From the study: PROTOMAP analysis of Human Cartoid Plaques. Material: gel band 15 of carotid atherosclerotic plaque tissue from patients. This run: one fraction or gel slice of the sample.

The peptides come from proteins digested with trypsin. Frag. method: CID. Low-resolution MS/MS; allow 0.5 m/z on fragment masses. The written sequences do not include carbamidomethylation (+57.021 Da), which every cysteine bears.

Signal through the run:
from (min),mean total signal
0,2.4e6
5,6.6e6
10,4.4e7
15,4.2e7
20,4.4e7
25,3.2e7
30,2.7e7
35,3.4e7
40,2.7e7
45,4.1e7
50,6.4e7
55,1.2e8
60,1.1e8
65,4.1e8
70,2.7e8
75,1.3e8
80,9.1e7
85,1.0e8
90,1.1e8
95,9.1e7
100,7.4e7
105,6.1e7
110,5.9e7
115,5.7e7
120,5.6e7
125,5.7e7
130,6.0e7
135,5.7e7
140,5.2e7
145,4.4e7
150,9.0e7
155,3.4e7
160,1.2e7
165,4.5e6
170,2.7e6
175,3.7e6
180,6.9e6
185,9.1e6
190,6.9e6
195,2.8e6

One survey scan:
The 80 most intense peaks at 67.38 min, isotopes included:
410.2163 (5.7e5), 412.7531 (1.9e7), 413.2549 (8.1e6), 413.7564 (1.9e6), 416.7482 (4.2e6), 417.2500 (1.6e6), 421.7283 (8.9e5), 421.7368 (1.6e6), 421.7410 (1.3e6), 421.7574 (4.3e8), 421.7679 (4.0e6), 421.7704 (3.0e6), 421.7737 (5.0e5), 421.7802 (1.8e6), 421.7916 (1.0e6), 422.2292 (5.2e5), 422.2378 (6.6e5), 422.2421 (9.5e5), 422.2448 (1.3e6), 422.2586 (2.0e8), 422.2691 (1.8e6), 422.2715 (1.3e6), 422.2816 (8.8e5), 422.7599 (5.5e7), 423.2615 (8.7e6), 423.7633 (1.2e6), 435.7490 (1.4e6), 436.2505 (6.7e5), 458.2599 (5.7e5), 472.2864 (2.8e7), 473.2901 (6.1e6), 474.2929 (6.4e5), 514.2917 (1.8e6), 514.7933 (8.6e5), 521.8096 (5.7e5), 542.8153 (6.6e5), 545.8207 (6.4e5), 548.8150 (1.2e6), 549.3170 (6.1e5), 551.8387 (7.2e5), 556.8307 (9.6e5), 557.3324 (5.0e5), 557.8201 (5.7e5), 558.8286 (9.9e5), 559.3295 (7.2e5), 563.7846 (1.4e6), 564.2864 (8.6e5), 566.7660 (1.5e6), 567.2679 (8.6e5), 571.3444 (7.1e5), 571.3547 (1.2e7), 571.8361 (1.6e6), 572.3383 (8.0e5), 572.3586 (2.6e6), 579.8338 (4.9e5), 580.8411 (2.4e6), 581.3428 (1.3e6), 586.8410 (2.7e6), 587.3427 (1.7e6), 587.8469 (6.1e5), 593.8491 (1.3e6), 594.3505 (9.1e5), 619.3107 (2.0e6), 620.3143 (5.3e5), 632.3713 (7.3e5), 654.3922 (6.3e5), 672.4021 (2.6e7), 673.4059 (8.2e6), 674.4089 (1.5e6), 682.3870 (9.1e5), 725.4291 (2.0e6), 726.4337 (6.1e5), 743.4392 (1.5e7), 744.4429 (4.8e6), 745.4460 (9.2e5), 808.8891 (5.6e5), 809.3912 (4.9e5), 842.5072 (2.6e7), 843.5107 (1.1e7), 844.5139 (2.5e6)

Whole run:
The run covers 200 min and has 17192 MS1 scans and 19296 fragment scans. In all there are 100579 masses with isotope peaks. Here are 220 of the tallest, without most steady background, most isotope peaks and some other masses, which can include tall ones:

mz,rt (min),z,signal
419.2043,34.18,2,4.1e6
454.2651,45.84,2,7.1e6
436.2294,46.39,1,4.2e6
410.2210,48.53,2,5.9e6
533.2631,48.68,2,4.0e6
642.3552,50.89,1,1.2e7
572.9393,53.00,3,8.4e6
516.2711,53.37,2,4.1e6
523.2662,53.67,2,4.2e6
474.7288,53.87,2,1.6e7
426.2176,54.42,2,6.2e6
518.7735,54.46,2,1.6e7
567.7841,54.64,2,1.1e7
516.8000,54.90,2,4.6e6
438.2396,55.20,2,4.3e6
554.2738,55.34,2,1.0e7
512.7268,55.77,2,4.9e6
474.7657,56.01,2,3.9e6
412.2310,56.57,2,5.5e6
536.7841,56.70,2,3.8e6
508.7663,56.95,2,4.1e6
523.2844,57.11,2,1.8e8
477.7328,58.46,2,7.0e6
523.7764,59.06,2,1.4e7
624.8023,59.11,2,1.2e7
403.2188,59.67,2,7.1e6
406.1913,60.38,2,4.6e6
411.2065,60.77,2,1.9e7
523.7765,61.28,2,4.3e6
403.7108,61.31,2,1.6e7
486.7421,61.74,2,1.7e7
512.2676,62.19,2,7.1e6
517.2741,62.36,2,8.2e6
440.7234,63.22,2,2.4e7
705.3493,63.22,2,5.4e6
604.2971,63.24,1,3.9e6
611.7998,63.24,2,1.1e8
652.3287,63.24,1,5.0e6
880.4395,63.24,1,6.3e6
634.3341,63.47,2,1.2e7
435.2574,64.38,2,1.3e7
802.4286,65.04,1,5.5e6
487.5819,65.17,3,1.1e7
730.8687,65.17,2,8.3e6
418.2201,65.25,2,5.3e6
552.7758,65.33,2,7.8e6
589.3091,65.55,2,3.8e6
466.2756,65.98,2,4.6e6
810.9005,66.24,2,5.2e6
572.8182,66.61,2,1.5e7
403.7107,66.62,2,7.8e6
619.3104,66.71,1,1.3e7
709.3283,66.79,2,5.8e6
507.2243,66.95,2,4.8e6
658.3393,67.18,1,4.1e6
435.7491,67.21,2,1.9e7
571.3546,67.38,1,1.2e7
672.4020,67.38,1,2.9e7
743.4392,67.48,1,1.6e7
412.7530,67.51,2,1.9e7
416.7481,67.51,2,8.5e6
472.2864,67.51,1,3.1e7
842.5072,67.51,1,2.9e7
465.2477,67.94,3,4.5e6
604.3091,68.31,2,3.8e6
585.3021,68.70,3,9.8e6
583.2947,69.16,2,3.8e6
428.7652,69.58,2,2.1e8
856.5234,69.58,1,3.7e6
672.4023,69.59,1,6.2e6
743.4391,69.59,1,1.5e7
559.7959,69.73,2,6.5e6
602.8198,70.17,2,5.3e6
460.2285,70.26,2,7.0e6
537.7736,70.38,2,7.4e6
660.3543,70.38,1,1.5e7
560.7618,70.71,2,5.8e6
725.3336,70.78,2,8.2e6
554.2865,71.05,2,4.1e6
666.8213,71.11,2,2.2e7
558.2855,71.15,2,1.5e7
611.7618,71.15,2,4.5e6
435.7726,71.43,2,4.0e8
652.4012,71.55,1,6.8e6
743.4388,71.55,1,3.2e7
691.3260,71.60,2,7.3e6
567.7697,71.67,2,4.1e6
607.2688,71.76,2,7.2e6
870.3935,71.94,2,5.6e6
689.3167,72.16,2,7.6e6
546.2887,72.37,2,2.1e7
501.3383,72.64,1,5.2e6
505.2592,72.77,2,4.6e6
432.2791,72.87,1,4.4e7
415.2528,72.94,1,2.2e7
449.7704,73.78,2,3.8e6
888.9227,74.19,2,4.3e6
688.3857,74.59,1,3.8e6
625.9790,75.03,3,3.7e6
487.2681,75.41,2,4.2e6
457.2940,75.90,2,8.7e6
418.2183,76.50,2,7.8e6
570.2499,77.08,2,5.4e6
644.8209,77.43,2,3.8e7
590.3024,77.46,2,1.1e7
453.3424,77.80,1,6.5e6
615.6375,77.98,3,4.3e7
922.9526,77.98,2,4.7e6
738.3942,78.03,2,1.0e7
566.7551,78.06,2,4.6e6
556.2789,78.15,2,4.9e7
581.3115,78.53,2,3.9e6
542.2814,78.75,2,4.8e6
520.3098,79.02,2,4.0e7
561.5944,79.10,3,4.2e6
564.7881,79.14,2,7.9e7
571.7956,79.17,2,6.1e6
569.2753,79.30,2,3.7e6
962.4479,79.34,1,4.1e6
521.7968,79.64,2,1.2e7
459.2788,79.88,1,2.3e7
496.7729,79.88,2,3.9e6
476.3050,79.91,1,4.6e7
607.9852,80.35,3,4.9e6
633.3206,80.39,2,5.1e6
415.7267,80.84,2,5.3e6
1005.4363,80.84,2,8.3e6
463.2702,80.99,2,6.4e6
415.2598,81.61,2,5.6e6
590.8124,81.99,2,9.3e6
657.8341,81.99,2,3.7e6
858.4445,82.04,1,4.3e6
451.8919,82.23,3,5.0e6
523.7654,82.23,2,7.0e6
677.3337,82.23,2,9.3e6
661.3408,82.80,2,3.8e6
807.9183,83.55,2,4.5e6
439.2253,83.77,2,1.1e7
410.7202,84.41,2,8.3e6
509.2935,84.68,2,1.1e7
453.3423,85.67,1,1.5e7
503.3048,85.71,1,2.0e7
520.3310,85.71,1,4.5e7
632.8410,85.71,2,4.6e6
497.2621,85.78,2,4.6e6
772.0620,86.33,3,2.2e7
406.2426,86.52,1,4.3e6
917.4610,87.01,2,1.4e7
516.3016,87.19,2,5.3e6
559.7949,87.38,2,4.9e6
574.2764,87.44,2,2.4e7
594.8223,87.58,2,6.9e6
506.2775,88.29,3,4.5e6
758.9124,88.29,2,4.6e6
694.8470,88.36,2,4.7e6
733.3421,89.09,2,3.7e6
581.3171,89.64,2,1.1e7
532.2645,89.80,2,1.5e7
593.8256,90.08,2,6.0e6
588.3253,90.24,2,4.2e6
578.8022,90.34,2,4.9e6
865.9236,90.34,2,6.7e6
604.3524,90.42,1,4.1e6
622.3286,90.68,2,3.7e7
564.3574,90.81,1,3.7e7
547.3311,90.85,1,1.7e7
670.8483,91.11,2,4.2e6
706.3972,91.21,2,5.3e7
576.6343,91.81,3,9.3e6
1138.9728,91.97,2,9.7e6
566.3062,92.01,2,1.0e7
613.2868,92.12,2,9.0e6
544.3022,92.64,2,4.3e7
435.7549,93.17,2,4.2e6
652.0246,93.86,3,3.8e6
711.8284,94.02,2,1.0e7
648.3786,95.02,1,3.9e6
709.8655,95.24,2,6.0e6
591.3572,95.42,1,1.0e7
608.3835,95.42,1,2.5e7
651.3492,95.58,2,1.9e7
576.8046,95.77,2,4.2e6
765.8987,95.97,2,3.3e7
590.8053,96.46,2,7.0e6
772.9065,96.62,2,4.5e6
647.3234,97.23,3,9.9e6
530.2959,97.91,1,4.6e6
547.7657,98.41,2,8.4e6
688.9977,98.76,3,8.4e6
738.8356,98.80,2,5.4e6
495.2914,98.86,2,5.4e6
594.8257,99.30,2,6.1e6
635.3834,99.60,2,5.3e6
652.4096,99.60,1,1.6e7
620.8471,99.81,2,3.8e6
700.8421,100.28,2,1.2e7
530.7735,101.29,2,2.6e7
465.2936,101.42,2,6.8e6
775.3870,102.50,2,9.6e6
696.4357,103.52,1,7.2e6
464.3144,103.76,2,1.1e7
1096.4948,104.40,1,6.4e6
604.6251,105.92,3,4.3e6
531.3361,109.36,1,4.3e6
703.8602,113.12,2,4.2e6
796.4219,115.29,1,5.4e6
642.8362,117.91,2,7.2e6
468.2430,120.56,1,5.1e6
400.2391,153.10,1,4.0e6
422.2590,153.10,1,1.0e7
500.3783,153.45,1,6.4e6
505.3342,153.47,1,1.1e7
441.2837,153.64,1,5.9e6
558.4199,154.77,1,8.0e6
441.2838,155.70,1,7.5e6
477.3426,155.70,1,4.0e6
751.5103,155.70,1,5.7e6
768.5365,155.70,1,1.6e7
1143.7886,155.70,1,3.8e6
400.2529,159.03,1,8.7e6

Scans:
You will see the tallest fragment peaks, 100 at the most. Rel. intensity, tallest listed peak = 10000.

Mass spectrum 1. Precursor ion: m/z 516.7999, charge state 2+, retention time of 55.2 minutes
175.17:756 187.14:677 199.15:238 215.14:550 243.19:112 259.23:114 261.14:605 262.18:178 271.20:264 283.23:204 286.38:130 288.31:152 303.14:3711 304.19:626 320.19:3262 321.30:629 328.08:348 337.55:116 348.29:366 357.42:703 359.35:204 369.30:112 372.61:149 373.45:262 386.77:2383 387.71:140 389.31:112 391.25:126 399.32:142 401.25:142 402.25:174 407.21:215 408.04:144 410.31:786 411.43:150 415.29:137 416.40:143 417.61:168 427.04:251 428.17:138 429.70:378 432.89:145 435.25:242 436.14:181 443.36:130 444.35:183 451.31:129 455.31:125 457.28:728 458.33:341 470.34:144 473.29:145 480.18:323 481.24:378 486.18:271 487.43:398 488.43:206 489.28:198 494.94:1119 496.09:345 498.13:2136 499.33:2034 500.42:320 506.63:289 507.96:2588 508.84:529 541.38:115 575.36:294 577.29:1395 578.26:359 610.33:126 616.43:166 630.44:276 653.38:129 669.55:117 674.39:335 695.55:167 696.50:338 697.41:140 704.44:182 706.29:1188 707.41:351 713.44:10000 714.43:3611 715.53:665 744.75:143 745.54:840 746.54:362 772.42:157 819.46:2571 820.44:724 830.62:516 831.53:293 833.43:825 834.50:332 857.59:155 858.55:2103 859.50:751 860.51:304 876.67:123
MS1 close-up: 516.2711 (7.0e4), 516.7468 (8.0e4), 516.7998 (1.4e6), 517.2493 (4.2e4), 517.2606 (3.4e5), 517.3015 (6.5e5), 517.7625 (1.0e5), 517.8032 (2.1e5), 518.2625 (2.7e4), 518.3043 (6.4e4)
Fragment ions: 175.17 = y1 | 359.35 = y3 | 713.44 = y7 | 320.19 = b2 | 575.36 = b5 | 674.39 = b6 | 745.54 = b7 | 858.55 = b8 | 696.50 = y7-NH3 | 303.14 = b2-NH3 | 457.28 = b4-NH3 | 507.96 = precursor-H2O++ | 697.41 = y7-NH3 isotope | 714.43 = y7 isotope | 746.54 = b7 isotope | 859.50 = b8 isotope
Sequences that fit:
1. YRPGTVALR | firm
Protein: Histone H3.3 (H3-3A, P84243) (or a close relative)

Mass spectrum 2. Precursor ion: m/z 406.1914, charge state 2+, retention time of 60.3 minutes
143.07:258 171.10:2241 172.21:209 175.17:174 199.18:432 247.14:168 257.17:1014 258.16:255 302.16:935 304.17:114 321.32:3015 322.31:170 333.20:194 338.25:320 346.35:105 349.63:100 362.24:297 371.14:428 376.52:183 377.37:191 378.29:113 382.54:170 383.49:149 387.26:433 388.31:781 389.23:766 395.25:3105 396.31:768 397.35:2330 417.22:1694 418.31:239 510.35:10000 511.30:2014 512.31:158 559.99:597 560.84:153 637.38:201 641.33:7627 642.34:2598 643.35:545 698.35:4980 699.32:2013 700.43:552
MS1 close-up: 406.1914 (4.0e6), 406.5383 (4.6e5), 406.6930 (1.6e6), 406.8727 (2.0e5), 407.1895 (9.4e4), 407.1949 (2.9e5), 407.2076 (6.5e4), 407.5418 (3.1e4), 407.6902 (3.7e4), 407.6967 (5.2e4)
Fragment ions: 175.17 = y1 | 338.25 = y2 | 395.25 = y3 | 510.35 = y4 | 641.33 = y5 | 321.32 = y5++ | 698.35 = y6 | 171.10 = b2 | 302.16 = b3 | 417.22 = b4 | 637.38 = b6 | 143.07 = a2 | 397.35 = precursor-H2O++ | 396.31 = y3 isotope | 418.31 = b4 isotope | 511.30 = y4 isotope | 642.34 = y5 isotope | 699.32 = y6 isotope
Sequences that fit:
1. LGMDGYR | firm
Protein: Lysozyme C (LYZ, P61626)

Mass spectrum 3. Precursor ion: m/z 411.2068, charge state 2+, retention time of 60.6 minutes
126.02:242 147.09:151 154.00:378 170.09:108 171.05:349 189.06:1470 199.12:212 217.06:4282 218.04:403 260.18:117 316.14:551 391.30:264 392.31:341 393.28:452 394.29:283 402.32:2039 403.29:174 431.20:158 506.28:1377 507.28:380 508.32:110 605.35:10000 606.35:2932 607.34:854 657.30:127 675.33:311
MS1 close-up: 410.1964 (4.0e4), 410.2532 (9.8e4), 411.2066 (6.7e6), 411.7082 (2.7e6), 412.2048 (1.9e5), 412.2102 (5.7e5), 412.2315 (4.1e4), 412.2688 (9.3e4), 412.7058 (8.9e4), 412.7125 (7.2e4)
Fragment ions: 147.09 = y1 | 260.18 = y2 | 391.30 = y3 | 506.28 = y4 | 605.35 = y5 | 217.06 = b2 | 316.14 = b3 | 431.20 = b4 | 675.33 = b6 | 199.12 = b2-H2O | 657.30 = b6-H2O | 189.06 = a2 | 402.32 = precursor-H2O++ | 507.28 = y4 isotope | 606.35 = y5 isotope
Sequences that fit:
1. SEVDMLK | firm
Protein: Annexin A2 (ANXA2, P07355) (or a close relative)

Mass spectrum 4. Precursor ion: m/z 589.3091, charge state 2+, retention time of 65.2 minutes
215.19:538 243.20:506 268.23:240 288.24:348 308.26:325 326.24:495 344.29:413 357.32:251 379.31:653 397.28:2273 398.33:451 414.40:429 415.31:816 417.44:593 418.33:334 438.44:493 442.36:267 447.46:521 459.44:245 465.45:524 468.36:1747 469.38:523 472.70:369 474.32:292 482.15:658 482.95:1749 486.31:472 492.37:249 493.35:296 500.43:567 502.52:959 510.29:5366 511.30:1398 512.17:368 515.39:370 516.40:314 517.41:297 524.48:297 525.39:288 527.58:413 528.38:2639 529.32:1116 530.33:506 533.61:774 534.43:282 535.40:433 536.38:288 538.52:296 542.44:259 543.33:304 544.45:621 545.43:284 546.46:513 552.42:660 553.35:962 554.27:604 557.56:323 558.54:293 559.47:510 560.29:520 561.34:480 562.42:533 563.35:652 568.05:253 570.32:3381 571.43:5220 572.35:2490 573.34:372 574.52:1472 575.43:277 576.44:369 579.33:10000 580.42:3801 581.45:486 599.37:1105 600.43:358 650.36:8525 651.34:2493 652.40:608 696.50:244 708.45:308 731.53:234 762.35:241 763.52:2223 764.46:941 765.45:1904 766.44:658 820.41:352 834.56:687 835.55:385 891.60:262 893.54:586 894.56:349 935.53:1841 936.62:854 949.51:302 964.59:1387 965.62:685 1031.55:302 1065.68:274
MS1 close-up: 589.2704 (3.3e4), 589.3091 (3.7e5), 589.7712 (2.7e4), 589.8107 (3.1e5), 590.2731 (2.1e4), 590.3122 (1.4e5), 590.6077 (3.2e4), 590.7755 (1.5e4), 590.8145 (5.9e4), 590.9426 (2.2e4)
Fragment ions: 579.33 = y5 | 650.36 = y6 | 763.52 = y7 | 834.56 = y8 | 935.53 = y9 | 468.36 = y9++ | 243.20 = b2 | 344.29 = b3 | 415.31 = b4 | 528.38 = b5 | 599.37 = b6 | 696.50 = b7 | 326.24 = b3-H2O | 397.28 = b4-H2O | 510.29 = b5-H2O | 765.45 = b8-H2O | 215.19 = a2 | 571.43 = a6 | 398.33 = b4-H2O isotope | 511.30 = b5-H2O isotope | 529.32 = b5 isotope | 600.43 = b6 isotope | 651.34 = y6 isotope | 764.46 = y7 isotope | 766.44 = b8-H2O isotope | 835.55 = y8 isotope | 936.62 = y9 isotope
Sequences that fit:
1. EITALAPSTM(ox)K | firm
Protein: Actin, cytoplasmic 2 (ACTG1, P63261) (or a close relative)

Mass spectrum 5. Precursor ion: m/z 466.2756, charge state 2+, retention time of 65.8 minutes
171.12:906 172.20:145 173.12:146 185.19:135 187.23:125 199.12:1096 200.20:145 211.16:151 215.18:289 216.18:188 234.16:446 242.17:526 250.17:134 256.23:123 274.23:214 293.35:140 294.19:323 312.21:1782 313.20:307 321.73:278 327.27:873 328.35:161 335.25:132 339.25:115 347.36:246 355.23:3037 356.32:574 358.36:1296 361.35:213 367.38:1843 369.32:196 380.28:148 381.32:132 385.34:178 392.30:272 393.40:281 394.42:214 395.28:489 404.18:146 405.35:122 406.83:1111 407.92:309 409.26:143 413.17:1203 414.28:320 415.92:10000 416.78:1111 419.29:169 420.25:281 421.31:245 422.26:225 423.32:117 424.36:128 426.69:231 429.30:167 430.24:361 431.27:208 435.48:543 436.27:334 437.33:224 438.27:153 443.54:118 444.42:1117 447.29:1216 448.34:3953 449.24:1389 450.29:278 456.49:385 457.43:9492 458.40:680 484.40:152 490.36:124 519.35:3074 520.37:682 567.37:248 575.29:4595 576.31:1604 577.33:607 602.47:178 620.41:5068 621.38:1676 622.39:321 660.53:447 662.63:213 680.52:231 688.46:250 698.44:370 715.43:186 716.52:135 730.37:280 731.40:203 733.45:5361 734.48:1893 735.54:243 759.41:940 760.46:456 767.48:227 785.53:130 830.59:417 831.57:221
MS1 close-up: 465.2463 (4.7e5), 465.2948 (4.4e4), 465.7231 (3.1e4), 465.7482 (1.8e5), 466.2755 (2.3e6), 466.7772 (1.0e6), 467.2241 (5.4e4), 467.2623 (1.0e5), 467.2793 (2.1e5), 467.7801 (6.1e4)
Fragment ions: 234.16 = y2 | 347.36 = y3 | 448.34 = y4 | 519.35 = y5 | 620.41 = y6 | 733.45 = y7 | 367.38 = y7++ | 830.59 = y8 | 415.92 = y8++ | 199.12 = b2 | 312.21 = b3 | 413.17 = b4 | 698.44 = b7 | 430.24 = y4-H2O | 358.36 = y7-H2O++ | 406.83 = y8-H2O++ | 294.19 = b3-H2O | 395.28 = b4-H2O | 567.37 = b6-H2O | 767.48 = b8-H2O | 171.12 = a2 | 457.43 = precursor-H2O++ | 414.28 = b4 isotope | 449.24 = y4 isotope | 520.37 = y5 isotope | 621.38 = y6 isotope | 734.48 = y7 isotope | 831.57 = y8 isotope
Sequences that fit:
1. TPLTATLSK | firm
Protein: Immunoglobulin heavy constant alpha 1 (IGHA1, P01876)

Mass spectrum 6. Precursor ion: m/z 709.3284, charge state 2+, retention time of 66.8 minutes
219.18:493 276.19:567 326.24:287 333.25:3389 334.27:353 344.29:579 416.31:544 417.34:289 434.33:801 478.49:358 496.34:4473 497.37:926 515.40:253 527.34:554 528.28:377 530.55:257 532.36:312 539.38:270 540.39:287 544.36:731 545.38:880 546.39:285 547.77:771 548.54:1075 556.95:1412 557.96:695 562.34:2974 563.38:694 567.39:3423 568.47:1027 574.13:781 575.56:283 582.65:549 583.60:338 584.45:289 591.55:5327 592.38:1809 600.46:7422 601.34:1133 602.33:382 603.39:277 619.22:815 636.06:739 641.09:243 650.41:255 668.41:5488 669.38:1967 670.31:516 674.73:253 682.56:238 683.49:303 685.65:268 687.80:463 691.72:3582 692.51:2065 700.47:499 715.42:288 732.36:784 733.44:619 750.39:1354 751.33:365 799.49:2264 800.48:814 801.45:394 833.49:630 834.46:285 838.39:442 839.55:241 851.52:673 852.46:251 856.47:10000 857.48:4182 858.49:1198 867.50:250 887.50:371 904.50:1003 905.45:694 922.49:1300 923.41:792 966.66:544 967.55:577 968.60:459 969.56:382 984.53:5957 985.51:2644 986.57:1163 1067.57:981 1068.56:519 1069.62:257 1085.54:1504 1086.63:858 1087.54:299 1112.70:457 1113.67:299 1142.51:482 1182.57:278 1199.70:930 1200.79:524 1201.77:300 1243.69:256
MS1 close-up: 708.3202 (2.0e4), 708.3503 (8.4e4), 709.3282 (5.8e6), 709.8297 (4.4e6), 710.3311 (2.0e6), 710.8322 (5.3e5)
Fragment ions: 276.19 = y2 | 333.25 = y3 | 496.34 = y4 | 567.39 = y5 | 668.41 = y6 | 799.49 = y7 | 856.47 = y8 | 984.53 = y9 | 556.95 = y10++ | 1199.70 = y11 | 600.46 = y11++ | 219.18 = b2 | 434.33 = b4 | 562.34 = b5 | 619.22 = b6 | 750.39 = b7 | 851.52 = b8 | 922.49 = b9 | 1085.54 = b10 | 1142.51 = b11 | 1243.69 = b12 | 650.41 = y6-H2O | 838.39 = y8-H2O | 967.55 = y9-NH3 | 1182.57 = y11-NH3 | 416.31 = b4-H2O | 544.36 = b5-H2O | 545.38 = b5-NH3 | 732.36 = b7-H2O | 833.49 = b8-H2O | 904.50 = b9-H2O | 1067.57 = b10-H2O | 497.37 = y4 isotope | 546.39 = b5-NH3 isotope | 563.38 = b5 isotope | 568.47 = y5 isotope | 669.38 = y6 isotope | 751.33 = b7 isotope | 800.48 = y7 isotope | 839.55 = y8-H2O isotope | 852.46 = b8 isotope | 857.48 = y8 isotope | 923.41 = b9 isotope | 985.51 = y9 isotope | 1086.63 = b10 isotope | 1200.79 = y11 isotope
Sequences that fit:
1. FASQQGMTAYGTR | firm
Protein: Calponin-1 (CNN1, P51911)

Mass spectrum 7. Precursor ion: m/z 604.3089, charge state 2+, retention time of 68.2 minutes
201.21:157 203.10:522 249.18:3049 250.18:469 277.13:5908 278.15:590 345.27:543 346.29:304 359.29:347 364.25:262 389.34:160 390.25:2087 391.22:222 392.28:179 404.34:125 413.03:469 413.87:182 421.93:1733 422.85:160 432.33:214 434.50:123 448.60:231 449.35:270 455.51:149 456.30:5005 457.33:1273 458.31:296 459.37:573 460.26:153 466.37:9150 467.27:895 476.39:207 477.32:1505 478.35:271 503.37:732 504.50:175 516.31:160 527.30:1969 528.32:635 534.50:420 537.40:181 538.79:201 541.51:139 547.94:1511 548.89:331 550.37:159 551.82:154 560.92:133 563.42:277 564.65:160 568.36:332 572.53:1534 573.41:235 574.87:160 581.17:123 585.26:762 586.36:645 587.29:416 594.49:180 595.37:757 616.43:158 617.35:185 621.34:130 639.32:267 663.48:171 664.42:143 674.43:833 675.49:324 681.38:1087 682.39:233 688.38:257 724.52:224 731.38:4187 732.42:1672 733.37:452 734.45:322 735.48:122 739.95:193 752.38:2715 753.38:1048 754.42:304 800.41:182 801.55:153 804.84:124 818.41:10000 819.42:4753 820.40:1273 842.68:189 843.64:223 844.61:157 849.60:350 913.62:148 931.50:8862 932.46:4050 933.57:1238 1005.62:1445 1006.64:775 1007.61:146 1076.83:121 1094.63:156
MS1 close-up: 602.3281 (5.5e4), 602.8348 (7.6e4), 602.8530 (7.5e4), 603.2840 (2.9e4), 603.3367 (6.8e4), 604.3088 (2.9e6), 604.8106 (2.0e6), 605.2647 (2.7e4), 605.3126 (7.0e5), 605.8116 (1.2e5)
Fragment ions: 203.10 = y2 | 359.29 = y3 | 456.30 = y4 | 527.30 = y5 | 674.43 = y6 | 731.38 = y7 | 818.41 = y8 | 931.50 = y9 | 466.37 = y9++ | 547.94 = y10++ | 277.13 = b2 | 390.25 = b3 | 477.32 = b4 | 681.38 = b6 | 752.38 = b7 | 1005.62 = b9 | 459.37 = b4-H2O | 249.18 = a2 | 449.35 = a4 | 595.37 = precursor-H2O++ | 391.22 = b3 isotope | 457.33 = y4 isotope | 460.26 = b4-H2O isotope | 478.35 = b4 isotope | 528.32 = y5 isotope | 675.49 = y6 isotope | 682.39 = b6 isotope | 732.42 = y7 isotope | 753.38 = b7 isotope | 819.42 = y8 isotope | 932.46 = y9 isotope | 1006.64 = b9 isotope
Sequences that fit:
1. IYISGM(ox)APRPS | firm
Protein: Vitronectin (VTN, P04004)

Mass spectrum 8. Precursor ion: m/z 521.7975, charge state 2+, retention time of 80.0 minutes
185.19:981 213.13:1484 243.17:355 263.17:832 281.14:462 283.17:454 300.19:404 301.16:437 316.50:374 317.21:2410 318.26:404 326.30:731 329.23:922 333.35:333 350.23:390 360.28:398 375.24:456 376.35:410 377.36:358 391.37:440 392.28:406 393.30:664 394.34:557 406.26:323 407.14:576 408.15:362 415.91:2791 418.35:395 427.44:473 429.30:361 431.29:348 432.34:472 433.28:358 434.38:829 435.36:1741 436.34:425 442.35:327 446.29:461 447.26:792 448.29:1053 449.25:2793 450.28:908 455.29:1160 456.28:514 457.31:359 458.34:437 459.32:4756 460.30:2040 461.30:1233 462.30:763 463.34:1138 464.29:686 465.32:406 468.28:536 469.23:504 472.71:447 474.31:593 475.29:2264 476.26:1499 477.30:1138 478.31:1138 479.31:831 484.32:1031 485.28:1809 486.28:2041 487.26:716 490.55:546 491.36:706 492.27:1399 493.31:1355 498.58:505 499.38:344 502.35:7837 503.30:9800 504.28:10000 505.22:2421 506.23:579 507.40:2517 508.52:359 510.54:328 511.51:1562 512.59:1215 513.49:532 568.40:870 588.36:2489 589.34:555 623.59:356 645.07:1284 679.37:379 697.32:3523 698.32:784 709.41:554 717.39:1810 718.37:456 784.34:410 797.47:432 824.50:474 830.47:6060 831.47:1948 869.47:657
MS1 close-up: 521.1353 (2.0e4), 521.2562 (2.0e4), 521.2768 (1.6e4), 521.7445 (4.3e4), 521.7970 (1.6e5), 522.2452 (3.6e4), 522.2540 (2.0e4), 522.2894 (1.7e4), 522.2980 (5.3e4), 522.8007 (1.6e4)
Fragment ions: 360.28 = y3 | 475.29 = y4 | 588.36 = y5 | 717.39 = y6 | 830.47 = y7 | 415.91 = y7++ | 213.13 = b2 | 326.30 = b3 | 455.29 = b4 | 568.40 = b5 | 797.47 = b7 | 185.19 = a2 | 589.34 = y5 isotope | 718.37 = y6 isotope | 831.47 = y7 isotope
Sequences that fit:
1. VILEIDNAR | firm
Protein: Keratin, type I cytoskeletal 13 (KRT13, P13646) (or a close relative), a common contaminant

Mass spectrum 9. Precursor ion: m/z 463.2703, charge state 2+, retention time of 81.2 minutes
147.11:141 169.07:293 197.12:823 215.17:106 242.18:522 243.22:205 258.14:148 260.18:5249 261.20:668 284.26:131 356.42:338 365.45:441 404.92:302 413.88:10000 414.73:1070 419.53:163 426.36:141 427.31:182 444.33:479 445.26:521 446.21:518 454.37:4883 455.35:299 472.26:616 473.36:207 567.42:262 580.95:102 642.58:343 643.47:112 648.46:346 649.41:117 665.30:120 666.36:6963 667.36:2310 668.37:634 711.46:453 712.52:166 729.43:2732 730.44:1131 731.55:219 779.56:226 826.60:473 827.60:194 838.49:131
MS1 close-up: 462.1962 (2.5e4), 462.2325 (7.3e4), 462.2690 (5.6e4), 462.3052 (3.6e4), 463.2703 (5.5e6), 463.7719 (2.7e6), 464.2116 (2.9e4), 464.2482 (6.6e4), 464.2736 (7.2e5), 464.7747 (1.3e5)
Fragment ions: 147.11 = y1 | 260.18 = y2 | 472.26 = y4 | 729.43 = y7 | 365.45 = y7++ | 826.60 = y8 | 413.88 = y8++ | 197.12 = b2 | 666.36 = b7 | 779.56 = b8 | 242.18 = y2-H2O | 567.42 = y5-H2O | 711.46 = y7-H2O | 648.46 = b7-H2O | 169.07 = a2 | 473.36 = y4 isotope | 649.41 = b7-H2O isotope | 667.36 = b7 isotope | 712.52 = y7-H2O isotope | 730.44 = y7 isotope | 827.60 = y8 isotope
Sequences that fit:
1. VPSGLPDLK | firm
Protein: Biglycan (BGN, P21810)

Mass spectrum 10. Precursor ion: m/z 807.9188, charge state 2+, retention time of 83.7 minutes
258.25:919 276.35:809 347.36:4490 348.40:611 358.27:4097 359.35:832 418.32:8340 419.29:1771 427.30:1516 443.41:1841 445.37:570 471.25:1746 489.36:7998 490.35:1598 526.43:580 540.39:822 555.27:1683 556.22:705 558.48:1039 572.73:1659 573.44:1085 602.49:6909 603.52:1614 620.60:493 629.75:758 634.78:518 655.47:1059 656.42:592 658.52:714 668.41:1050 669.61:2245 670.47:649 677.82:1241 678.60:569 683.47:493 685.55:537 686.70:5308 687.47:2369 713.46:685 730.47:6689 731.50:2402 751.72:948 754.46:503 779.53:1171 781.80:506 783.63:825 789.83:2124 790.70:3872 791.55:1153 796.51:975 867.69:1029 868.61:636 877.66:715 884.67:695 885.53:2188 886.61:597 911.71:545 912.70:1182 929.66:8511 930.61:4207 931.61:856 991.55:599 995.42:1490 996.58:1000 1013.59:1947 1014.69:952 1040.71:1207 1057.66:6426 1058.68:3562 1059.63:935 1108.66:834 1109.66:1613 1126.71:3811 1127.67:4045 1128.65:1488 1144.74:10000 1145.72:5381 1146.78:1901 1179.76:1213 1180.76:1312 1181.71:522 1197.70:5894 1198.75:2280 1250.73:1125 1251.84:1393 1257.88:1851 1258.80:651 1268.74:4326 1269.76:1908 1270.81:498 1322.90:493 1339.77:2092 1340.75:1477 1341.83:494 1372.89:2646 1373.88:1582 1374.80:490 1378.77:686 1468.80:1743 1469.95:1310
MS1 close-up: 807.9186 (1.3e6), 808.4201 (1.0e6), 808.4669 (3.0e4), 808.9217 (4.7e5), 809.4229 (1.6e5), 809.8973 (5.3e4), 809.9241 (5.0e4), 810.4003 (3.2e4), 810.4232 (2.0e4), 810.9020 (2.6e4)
Fragment ions: 276.35 = y2 | 347.36 = y3 | 418.32 = y4 | 489.36 = y5 | 602.49 = y6 | 730.47 = y7 | 929.66 = y9 | 1057.66 = y10 | 1144.74 = y11 | 1257.88 = y12 | 1372.89 = y13 | 751.72 = y14++ | 358.27 = b3 | 471.25 = b4 | 558.48 = b5 | 885.53 = b8 | 1013.59 = b9 | 1126.71 = b10 | 1197.70 = b11 | 1268.74 = b12 | 1339.77 = b13 | 1468.80 = b14 | 258.25 = y2-H2O | 713.46 = y7-NH3 | 911.71 = y9-H2O | 1127.67 = y11-NH3 | 620.60 = y12-H2O++ | 540.39 = b5-H2O | 668.41 = b6-H2O | 796.51 = b7-H2O | 1108.66 = b10-H2O | 1109.66 = b10-NH3 | 1179.76 = b11-H2O | 1180.76 = b11-NH3 | 1250.73 = b12-H2O | 1322.90 = b13-NH3 | 443.41 = a4 | 658.52 = a6 | 359.35 = b3 isotope | 419.29 = y4 isotope | 490.35 = y5 isotope | 603.52 = y6 isotope | 731.50 = y7 isotope | 886.61 = b8 isotope | 930.61 = y9 isotope | 1014.69 = b9 isotope | 1058.68 = y10 isotope | 1128.65 = y11-NH3 isotope | 1145.72 = y11 isotope | 1181.71 = b11-NH3 isotope | 1198.75 = b11 isotope | 1258.80 = y12 isotope | 1269.76 = b12 isotope | 1340.75 = b13 isotope | 1373.88 = y13 isotope | 1469.95 = b14 isotope
Sequences that fit:
1. IEDLSQQAQLAAAEK | firm
Protein: Nascent polypeptide-associated complex subunit alpha (NACA, Q13765)

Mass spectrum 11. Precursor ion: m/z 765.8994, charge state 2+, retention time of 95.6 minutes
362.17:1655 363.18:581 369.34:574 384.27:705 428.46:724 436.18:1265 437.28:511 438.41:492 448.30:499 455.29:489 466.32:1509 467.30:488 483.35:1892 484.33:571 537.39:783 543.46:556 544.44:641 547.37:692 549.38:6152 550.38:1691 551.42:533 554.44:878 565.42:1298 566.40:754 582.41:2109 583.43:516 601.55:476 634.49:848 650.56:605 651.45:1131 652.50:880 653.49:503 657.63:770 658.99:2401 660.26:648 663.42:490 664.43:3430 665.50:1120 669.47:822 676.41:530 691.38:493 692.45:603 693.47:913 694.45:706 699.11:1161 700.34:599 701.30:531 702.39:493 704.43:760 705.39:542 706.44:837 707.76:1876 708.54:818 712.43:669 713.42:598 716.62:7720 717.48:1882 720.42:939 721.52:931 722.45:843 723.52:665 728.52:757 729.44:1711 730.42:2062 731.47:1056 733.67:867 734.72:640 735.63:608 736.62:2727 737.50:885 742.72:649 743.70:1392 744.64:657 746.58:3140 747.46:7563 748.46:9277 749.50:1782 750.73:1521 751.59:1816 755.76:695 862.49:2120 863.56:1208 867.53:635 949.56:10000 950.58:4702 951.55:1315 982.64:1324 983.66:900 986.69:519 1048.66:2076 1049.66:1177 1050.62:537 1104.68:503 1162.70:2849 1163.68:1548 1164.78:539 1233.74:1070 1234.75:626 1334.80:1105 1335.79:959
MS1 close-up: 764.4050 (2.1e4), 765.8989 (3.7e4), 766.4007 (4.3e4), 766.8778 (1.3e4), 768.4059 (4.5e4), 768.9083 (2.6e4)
Fragment ions: 436.18 = y3 | 549.38 = y4 | 664.43 = y5 | 862.49 = y7 | 949.56 = y8 | 1048.66 = y9 | 1162.70 = y10 | 1233.74 = y11 | 1334.80 = y12 | 716.62 = y13++ | 369.34 = b4 | 483.35 = b5 | 582.41 = b6 | 669.47 = b7 | 867.53 = b9 | 982.64 = b10 | 466.32 = b5-NH3 | 565.42 = b6-NH3 | 651.45 = b7-H2O | 455.29 = a5 | 554.44 = a6 | 437.28 = y3 isotope | 467.30 = b5-NH3 isotope | 484.33 = b5 isotope | 550.38 = y4 isotope | 583.43 = b6 isotope | 665.50 = y5 isotope | 863.56 = y7 isotope | 950.58 = y8 isotope | 983.66 = b10 isotope | 1049.66 = y9 isotope | 1163.68 = y10 isotope | 1234.75 = y11 isotope | 1335.79 = y12 isotope
Sequences that fit:
1. VPTANVSVVDLTCR | firm
Protein: Glyceraldehyde-3-phosphate dehydrogenase (GAPDH, P04406)

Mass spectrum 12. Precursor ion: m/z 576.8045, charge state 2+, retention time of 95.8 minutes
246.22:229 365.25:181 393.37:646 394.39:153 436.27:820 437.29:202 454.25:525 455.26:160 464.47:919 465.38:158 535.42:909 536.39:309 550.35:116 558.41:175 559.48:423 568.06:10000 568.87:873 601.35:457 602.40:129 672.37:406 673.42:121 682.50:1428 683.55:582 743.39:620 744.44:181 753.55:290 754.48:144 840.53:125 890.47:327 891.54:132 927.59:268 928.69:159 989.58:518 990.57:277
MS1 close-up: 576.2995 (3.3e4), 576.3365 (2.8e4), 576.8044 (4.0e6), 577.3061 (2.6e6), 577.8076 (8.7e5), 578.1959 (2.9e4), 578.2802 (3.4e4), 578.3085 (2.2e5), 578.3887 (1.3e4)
Fragment ions: 246.22 = y2 | 393.37 = y3 | 535.42 = y5 | 682.50 = y6 | 753.55 = y7 | 927.59 = y9 | 454.25 = b5-NH3 | 601.35 = b6-NH3 | 672.37 = b7-NH3 | 743.39 = b8-NH3 | 890.47 = b9-NH3 | 989.58 = b10-NH3 | 464.47 = y4 or y9++ | 568.06 = precursor-H2O++ | 394.39 = y3 isotope | 455.26 = b5-NH3 isotope | 536.39 = y5 isotope | 602.40 = b6-NH3 isotope | 673.42 = b7-NH3 isotope | 683.55 = y6 isotope | 744.44 = b8-NH3 isotope | 754.48 = y7 isotope | 891.54 = b9-NH3 isotope | 928.69 = y9 isotope | 990.57 = b10-NH3 isotope
Sequences that fit:
1. QPSSAFAAFVK | firm
Protein: Complement C3 (C3, P01024)

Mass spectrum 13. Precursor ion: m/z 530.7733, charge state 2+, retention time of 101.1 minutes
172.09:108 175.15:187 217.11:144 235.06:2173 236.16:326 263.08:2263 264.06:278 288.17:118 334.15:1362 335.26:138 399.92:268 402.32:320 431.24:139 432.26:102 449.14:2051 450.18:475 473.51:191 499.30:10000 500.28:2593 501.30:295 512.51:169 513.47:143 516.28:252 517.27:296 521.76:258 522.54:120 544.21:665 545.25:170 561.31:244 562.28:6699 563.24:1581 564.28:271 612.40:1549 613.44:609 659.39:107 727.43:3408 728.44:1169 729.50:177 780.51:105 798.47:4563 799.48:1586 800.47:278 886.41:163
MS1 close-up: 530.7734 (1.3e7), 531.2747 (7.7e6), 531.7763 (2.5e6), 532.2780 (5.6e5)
Fragment ions: 175.15 = y1 | 288.17 = y2 | 402.32 = y3 | 499.30 = y4 | 612.40 = y5 | 727.43 = y6 | 798.47 = y7 | 399.92 = y7++ | 263.08 = b2 | 334.15 = b3 | 449.14 = b4 | 562.28 = b5 | 886.41 = b8 | 544.21 = b5-H2O | 235.06 = a2 | 521.76 = precursor-H2O++ | 450.18 = b4 isotope | 500.28 = y4 isotope | 545.25 = b5-H2O isotope | 563.24 = b5 isotope | 613.44 = y5 isotope | 728.44 = y6 isotope | 799.48 = y7 isotope
Sequences that fit:
1. DFADIPNLR | firm
Protein: Mimecan (OGN, P20774)

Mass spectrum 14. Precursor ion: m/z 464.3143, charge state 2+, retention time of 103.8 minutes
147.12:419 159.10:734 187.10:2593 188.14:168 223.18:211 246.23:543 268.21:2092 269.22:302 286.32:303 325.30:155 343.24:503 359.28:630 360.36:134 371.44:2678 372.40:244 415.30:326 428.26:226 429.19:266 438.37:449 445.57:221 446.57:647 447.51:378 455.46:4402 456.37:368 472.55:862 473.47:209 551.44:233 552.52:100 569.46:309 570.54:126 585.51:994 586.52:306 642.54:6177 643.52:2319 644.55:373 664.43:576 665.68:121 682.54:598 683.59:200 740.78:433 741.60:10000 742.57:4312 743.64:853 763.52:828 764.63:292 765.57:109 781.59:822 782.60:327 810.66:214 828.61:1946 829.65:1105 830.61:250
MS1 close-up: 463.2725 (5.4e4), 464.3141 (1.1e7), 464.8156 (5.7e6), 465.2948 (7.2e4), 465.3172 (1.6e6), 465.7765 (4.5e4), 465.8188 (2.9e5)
Fragment ions: 147.12 = y1 | 246.23 = y2 | 359.28 = y3 | 472.55 = y4 | 585.51 = y5 | 642.54 = y6 | 741.60 = y7 | 371.44 = y7++ | 828.61 = y8 | 187.10 = b2 | 286.32 = b3 | 343.24 = b4 | 569.46 = b6 | 682.54 = b7 | 781.59 = b8 | 810.66 = y8-H2O | 268.21 = b3-H2O | 325.30 = b4-H2O | 438.37 = b5-H2O | 551.44 = b6-H2O | 664.43 = b7-H2O | 763.52 = b8-H2O | 159.10 = a2 | 455.46 = precursor-H2O++ | 360.36 = y3 isotope | 473.47 = y4 isotope | 552.52 = b6-H2O isotope | 570.54 = b6 isotope | 586.52 = y5 isotope | 643.52 = y6 isotope | 683.59 = b7 isotope | 742.57 = y7 isotope | 764.63 = b8-H2O isotope | 782.60 = b8 isotope | 829.65 = y8 isotope
Sequences that fit:
1. VSVGLLLVK | firm
Protein: Pancreatic adenocarcinoma up-regulated factor (ZG16B, Q96DA0)

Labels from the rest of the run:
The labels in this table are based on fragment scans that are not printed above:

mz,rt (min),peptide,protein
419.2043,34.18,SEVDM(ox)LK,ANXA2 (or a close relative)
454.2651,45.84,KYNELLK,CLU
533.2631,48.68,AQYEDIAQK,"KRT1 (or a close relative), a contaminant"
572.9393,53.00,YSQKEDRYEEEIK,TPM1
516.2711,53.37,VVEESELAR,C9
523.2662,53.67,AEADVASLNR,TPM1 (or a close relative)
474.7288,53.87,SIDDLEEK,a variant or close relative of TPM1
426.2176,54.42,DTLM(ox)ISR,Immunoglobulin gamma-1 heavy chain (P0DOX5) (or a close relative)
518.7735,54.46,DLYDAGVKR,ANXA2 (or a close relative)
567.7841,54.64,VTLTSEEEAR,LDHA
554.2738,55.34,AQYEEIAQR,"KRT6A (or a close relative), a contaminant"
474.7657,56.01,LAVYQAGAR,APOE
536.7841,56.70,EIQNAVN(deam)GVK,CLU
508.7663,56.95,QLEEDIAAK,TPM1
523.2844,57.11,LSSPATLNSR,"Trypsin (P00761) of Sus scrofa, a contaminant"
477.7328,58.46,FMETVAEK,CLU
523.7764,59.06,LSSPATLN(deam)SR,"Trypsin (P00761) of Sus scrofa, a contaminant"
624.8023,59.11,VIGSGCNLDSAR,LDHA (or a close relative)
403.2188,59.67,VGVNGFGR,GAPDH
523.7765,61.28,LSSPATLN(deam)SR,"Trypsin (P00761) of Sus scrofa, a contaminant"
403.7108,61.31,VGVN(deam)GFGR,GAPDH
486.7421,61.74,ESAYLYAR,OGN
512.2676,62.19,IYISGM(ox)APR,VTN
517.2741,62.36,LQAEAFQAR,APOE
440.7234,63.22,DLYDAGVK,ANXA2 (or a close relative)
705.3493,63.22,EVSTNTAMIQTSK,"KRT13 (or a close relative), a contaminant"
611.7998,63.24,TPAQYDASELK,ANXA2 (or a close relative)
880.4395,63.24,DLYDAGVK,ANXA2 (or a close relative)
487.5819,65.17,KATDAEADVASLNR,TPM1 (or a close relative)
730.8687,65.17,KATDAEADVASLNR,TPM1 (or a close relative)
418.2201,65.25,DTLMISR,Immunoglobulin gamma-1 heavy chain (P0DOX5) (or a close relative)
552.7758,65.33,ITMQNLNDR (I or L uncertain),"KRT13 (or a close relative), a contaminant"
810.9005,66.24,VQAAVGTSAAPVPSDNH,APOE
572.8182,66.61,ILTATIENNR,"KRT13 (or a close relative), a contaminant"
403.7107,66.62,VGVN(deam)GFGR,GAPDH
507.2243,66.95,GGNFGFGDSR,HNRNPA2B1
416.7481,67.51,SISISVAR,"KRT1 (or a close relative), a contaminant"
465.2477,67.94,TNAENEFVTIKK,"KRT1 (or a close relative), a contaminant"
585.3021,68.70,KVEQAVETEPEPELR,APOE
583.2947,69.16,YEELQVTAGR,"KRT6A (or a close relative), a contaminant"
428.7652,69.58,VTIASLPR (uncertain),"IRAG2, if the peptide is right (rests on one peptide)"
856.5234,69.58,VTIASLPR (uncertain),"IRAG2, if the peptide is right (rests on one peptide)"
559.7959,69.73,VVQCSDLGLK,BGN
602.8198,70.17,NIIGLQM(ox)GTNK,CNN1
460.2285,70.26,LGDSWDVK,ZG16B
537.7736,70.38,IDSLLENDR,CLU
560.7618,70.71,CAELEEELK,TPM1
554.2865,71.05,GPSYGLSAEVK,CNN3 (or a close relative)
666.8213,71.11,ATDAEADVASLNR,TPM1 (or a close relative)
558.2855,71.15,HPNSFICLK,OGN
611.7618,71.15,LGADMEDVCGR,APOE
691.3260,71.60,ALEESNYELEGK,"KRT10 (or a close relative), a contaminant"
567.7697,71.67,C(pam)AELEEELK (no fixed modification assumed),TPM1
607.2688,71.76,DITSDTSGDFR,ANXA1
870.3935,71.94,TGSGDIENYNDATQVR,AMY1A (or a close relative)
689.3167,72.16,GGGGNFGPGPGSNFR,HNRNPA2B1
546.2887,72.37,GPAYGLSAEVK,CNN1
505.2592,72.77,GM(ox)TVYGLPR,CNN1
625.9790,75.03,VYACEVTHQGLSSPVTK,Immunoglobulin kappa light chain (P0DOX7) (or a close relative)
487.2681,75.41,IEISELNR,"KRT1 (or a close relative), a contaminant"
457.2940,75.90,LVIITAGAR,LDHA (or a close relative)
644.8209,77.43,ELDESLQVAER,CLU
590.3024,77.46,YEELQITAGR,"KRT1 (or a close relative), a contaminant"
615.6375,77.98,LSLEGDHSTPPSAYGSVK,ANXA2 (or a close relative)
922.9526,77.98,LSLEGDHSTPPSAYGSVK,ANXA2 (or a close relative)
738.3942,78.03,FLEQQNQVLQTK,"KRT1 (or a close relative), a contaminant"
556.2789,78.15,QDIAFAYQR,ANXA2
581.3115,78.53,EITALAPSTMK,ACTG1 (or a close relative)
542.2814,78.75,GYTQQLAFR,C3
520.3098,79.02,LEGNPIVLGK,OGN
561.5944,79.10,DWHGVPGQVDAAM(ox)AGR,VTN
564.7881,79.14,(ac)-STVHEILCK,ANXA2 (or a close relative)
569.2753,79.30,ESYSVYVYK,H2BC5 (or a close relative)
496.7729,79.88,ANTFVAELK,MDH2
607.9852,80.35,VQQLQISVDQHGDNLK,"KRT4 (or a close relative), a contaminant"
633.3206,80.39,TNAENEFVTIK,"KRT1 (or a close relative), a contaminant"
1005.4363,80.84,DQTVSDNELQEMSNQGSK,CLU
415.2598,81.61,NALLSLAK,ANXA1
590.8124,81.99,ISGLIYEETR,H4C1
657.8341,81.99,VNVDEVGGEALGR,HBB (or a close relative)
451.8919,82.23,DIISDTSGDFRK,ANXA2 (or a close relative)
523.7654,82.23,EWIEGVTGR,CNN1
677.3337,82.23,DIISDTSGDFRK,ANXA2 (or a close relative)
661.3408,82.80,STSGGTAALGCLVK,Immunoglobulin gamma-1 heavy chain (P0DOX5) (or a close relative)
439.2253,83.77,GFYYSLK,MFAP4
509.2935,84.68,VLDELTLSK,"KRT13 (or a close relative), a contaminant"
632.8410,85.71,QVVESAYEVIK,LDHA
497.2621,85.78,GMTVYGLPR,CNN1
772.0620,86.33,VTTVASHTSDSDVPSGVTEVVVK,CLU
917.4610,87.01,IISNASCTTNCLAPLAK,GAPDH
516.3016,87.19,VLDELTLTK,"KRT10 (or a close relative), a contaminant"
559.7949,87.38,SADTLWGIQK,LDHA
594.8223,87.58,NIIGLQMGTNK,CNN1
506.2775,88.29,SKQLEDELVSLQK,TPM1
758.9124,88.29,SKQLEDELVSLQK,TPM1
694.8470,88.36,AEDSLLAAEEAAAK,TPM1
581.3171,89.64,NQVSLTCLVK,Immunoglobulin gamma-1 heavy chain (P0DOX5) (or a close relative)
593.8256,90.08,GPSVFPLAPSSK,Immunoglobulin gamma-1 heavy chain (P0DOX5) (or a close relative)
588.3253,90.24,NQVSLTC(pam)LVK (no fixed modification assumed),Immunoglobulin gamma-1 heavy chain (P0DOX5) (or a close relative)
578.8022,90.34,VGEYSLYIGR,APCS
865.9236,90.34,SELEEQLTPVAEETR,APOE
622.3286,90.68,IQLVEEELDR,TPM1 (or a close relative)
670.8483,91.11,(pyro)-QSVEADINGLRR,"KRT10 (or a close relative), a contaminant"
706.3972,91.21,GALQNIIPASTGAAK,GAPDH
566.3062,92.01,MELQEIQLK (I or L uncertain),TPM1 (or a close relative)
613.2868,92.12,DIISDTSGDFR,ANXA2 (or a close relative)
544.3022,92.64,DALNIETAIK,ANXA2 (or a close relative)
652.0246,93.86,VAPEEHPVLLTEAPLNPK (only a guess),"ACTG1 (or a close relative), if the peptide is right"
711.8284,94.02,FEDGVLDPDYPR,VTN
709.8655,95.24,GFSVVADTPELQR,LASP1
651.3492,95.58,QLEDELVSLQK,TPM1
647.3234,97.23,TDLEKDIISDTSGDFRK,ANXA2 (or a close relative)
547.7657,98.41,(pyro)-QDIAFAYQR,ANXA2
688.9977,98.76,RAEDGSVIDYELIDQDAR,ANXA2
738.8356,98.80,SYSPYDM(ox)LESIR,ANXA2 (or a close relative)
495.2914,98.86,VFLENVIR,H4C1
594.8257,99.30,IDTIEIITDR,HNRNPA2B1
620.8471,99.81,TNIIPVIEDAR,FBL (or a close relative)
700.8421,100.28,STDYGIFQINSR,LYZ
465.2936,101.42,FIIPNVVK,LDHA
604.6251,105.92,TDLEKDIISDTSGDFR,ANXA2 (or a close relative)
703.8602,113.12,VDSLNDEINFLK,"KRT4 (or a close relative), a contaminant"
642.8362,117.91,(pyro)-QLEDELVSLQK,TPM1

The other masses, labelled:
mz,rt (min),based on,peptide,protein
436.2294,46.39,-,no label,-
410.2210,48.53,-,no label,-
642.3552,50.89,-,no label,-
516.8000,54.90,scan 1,YRPGTVALR,H3-3A (or a close relative)
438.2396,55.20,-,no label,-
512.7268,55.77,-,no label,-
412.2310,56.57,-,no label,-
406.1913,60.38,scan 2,LGMDGYR,LYZ
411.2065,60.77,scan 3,SEVDMLK,ANXA2 (or a close relative)
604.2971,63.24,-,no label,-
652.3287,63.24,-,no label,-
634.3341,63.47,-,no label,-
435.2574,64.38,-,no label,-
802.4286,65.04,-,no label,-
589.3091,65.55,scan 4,EITALAPSTM(ox)K,ACTG1 (or a close relative)
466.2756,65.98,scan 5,TPLTATLSK,IGHA1
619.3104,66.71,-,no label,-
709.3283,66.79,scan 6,FASQQGMTAYGTR,CNN1
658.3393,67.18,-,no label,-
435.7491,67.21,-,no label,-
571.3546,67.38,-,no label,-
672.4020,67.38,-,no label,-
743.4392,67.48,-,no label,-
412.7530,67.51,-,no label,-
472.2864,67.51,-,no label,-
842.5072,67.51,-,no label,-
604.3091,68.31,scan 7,IYISGM(ox)APRPS,VTN
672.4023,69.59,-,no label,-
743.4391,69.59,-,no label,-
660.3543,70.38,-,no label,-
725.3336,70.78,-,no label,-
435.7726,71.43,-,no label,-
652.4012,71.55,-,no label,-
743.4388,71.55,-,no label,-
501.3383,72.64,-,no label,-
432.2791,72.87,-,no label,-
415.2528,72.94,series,"likely a PEG-type polymer or detergent, one of a series 44.026 Da apart in neutral mass",-
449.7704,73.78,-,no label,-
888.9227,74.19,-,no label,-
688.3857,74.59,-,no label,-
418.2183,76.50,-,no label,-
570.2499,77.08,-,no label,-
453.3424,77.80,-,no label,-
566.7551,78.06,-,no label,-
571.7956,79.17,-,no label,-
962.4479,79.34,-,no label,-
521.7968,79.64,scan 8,VILEIDNAR,"KRT13 (or a close relative), a contaminant"
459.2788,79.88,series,"likely a PEG-type polymer or detergent, one of a series 44.026 Da apart in neutral mass",-
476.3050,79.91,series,"likely a PEG-type polymer or detergent, one of a series 44.026 Da apart in neutral mass",-
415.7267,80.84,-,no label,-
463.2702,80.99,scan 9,VPSGLPDLK,BGN
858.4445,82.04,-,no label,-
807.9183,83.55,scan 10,IEDLSQQAQLAAAEK,NACA
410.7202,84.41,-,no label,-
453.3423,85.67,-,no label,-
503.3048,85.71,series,"likely a PEG-type polymer or detergent, one of a series 44.026 Da apart in neutral mass",-
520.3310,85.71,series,"likely a PEG-type polymer or detergent, one of a series 44.026 Da apart in neutral mass",-
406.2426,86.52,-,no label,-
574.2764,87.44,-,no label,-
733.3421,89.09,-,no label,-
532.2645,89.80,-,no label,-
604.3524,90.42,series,"likely a PEG-type polymer or detergent, one of a series 44.026 Da apart in neutral mass",-
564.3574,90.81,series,"likely a PEG-type polymer or detergent, one of a series 44.026 Da apart in neutral mass",-
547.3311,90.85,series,"likely a PEG-type polymer or detergent, one of a series 44.026 Da apart in neutral mass",-
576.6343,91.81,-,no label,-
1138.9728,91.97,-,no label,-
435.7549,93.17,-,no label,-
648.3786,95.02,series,"likely a PEG-type polymer or detergent, one of a series 44.026 Da apart in neutral mass",-
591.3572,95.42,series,"likely a PEG-type polymer or detergent, one of a series 44.026 Da apart in neutral mass",-
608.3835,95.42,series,"likely a PEG-type polymer or detergent, one of a series 44.026 Da apart in neutral mass",-
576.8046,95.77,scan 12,QPSSAFAAFVK,C3
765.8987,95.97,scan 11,VPTANVSVVDLTCR,GAPDH
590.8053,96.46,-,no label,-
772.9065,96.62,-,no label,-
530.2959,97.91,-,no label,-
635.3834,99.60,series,"likely a PEG-type polymer or detergent, one of a series 44.026 Da apart in neutral mass",-
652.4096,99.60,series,"likely a PEG-type polymer or detergent, one of a series 44.026 Da apart in neutral mass",-
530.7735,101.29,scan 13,DFADIPNLR,OGN
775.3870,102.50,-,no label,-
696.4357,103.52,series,"likely a PEG-type polymer or detergent, one of a series 44.026 Da apart in neutral mass",-
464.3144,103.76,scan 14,VSVGLLLVK,ZG16B
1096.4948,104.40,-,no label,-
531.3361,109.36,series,"likely a PEG-type polymer or detergent, one of a series 44.026 Da apart in neutral mass",-
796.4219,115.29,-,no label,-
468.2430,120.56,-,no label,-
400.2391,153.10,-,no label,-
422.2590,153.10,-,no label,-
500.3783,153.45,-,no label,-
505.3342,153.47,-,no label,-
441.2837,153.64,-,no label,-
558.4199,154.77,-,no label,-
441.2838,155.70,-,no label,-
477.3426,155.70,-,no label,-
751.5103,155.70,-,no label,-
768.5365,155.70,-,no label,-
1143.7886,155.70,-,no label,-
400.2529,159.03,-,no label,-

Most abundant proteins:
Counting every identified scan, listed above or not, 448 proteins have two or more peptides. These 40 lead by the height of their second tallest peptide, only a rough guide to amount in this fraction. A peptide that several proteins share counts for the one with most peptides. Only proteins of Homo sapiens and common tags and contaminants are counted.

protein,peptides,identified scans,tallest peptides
"Trypsin (P00761, Sus scrofa), a common contaminant",16,77,4.3e8 1.8e8 2.0e6
"Annexin A2 (ANXA2, P07355)",35,199,1.1e8 9.6e7 7.9e7
"Glyceraldehyde-3-phosphate dehydrogenase (GAPDH, P04406)",17,125,5.3e7 3.3e7 1.6e7
"Mimecan (OGN, P20774)",9,26,4.0e7 2.6e7 1.7e7
"Tropomyosin alpha-1 chain (TPM1, P09493)",43,208,3.7e7 2.2e7 1.9e7
"Clusterin (CLU, P10909)",26,129,3.8e7 2.2e7 1.3e7
"Keratin, type I cytoskeletal 13 (KRT13, P13646), a common contaminant",29,103,1.9e7 1.5e7 1.2e7
Immunoglobulin gamma-1 heavy chain (P0DOX5),13,73,1.4e7 1.1e7 6.2e6
"L-lactate dehydrogenase A chain (LDHA, P00338)",12,37,1.2e7 1.1e7 8.7e6
"Keratin, type II cytoskeletal 1 (KRT1, P04264), a common contaminant",40,164,1.1e7 1.0e7 8.5e6
"Vitronectin (VTN, P04004)",16,55,1.2e7 1.0e7 7.1e6
"Apolipoprotein E (APOE, P02649)",22,104,1.4e7 9.8e6 8.2e6
"Annexin A1 (ANXA1, P04083)",21,67,9.7e6 7.2e6 5.6e6
"Calponin-1 (CNN1, P51911)",10,58,2.1e7 7.0e6 6.9e6
"Pancreatic adenocarcinoma up-regulated factor (ZG16B, Q96DA0)",6,16,1.1e7 7.0e6 2.2e6
"Histone H4 (H4C1, P62805)",8,32,9.3e6 6.4e6 5.4e6
"Biglycan (BGN, P21810)",13,29,6.5e6 6.4e6 1.6e6
"Heterogeneous nuclear ribonucleoproteins A2/B1 (HNRNPA2B1, P22626)",11,33,7.6e6 6.1e6 4.8e6
"Keratin, type I cytoskeletal 10 (KRT10, P13645), a common contaminant",35,84,7.3e6 5.3e6 5.0e6
"Lysozyme C (LYZ, P61626)",11,31,1.2e7 4.6e6 6.8e5
"Histone H3.3 (H3-3A, P84243) (or a close relative)",2,7,1.0e7 4.6e6
"Keratin, type II cytoskeletal 4 (KRT4, P19013), a common contaminant",31,103,4.9e6 4.2e6 3.5e6
"Complement C3 (C3, P01024)",28,69,4.8e6 4.2e6 2.3e6
"Isoform 6 of Tropomyosin alpha-1 chain (TPM1, P09493-6)",4,17,4.7e6 4.1e6 1.0e6
"Actin, cytoplasmic 2 (ACTG1, P63261) (or a close relative)",16,83,3.9e6 3.8e6 2.5e6
"Keratin, type II cytoskeletal 6A (KRT6A, P02538), a common contaminant",29,70,1.0e7 3.8e6 2.6e6
"Histone H2B type 1-D (H2BC5, P58876) (or a close relative)",5,12,1.1e7 3.7e6 2.4e6
"Serum amyloid P-component (APCS, P02743)",7,19,4.9e6 3.6e6 3.5e6
"Complement component C9 (C9, P02748)",17,39,4.1e6 3.4e6 2.7e6
"Insulin-like growth factor-binding protein 7 (IGFBP7, Q16270)",9,39,3.5e6 3.4e6 1.0e6
"Nascent polypeptide-associated complex subunit alpha (NACA, Q13765)",3,10,4.5e6 3.3e6 1.5e6
"Malate dehydrogenase, mitochondrial (MDH2, P40926)",13,52,3.9e6 3.0e6 2.7e6
"rRNA 2'-O-methyltransferase fibrillarin (FBL, P22087)",11,21,3.8e6 2.8e6 4.8e5
"HLA class II histocompatibility antigen, DR alpha chain (HLA-DRA, P01903)",6,25,3.1e6 2.7e6 1.3e5
"Albumin (ALB, P02768)",29,73,3.3e6 2.1e6 1.7e6
"Mucin-5B (MUC5B, Q9HC84)",26,44,3.0e6 2.1e6 9.7e5
"Elongation factor 1-delta (EEF1D, P29692)",8,21,2.1e6 2.1e6 1.1e6
"LIM and SH3 domain protein 1 (LASP1, Q14847)",13,79,6.0e6 2.0e6 1.7e6
"Apolipoprotein D (APOD, P05090)",6,26,2.1e6 2.0e6 6.7e5
"L-lactate dehydrogenase B chain (LDHB, P07195)",9,18,2.5e6 2.0e6 1.6e6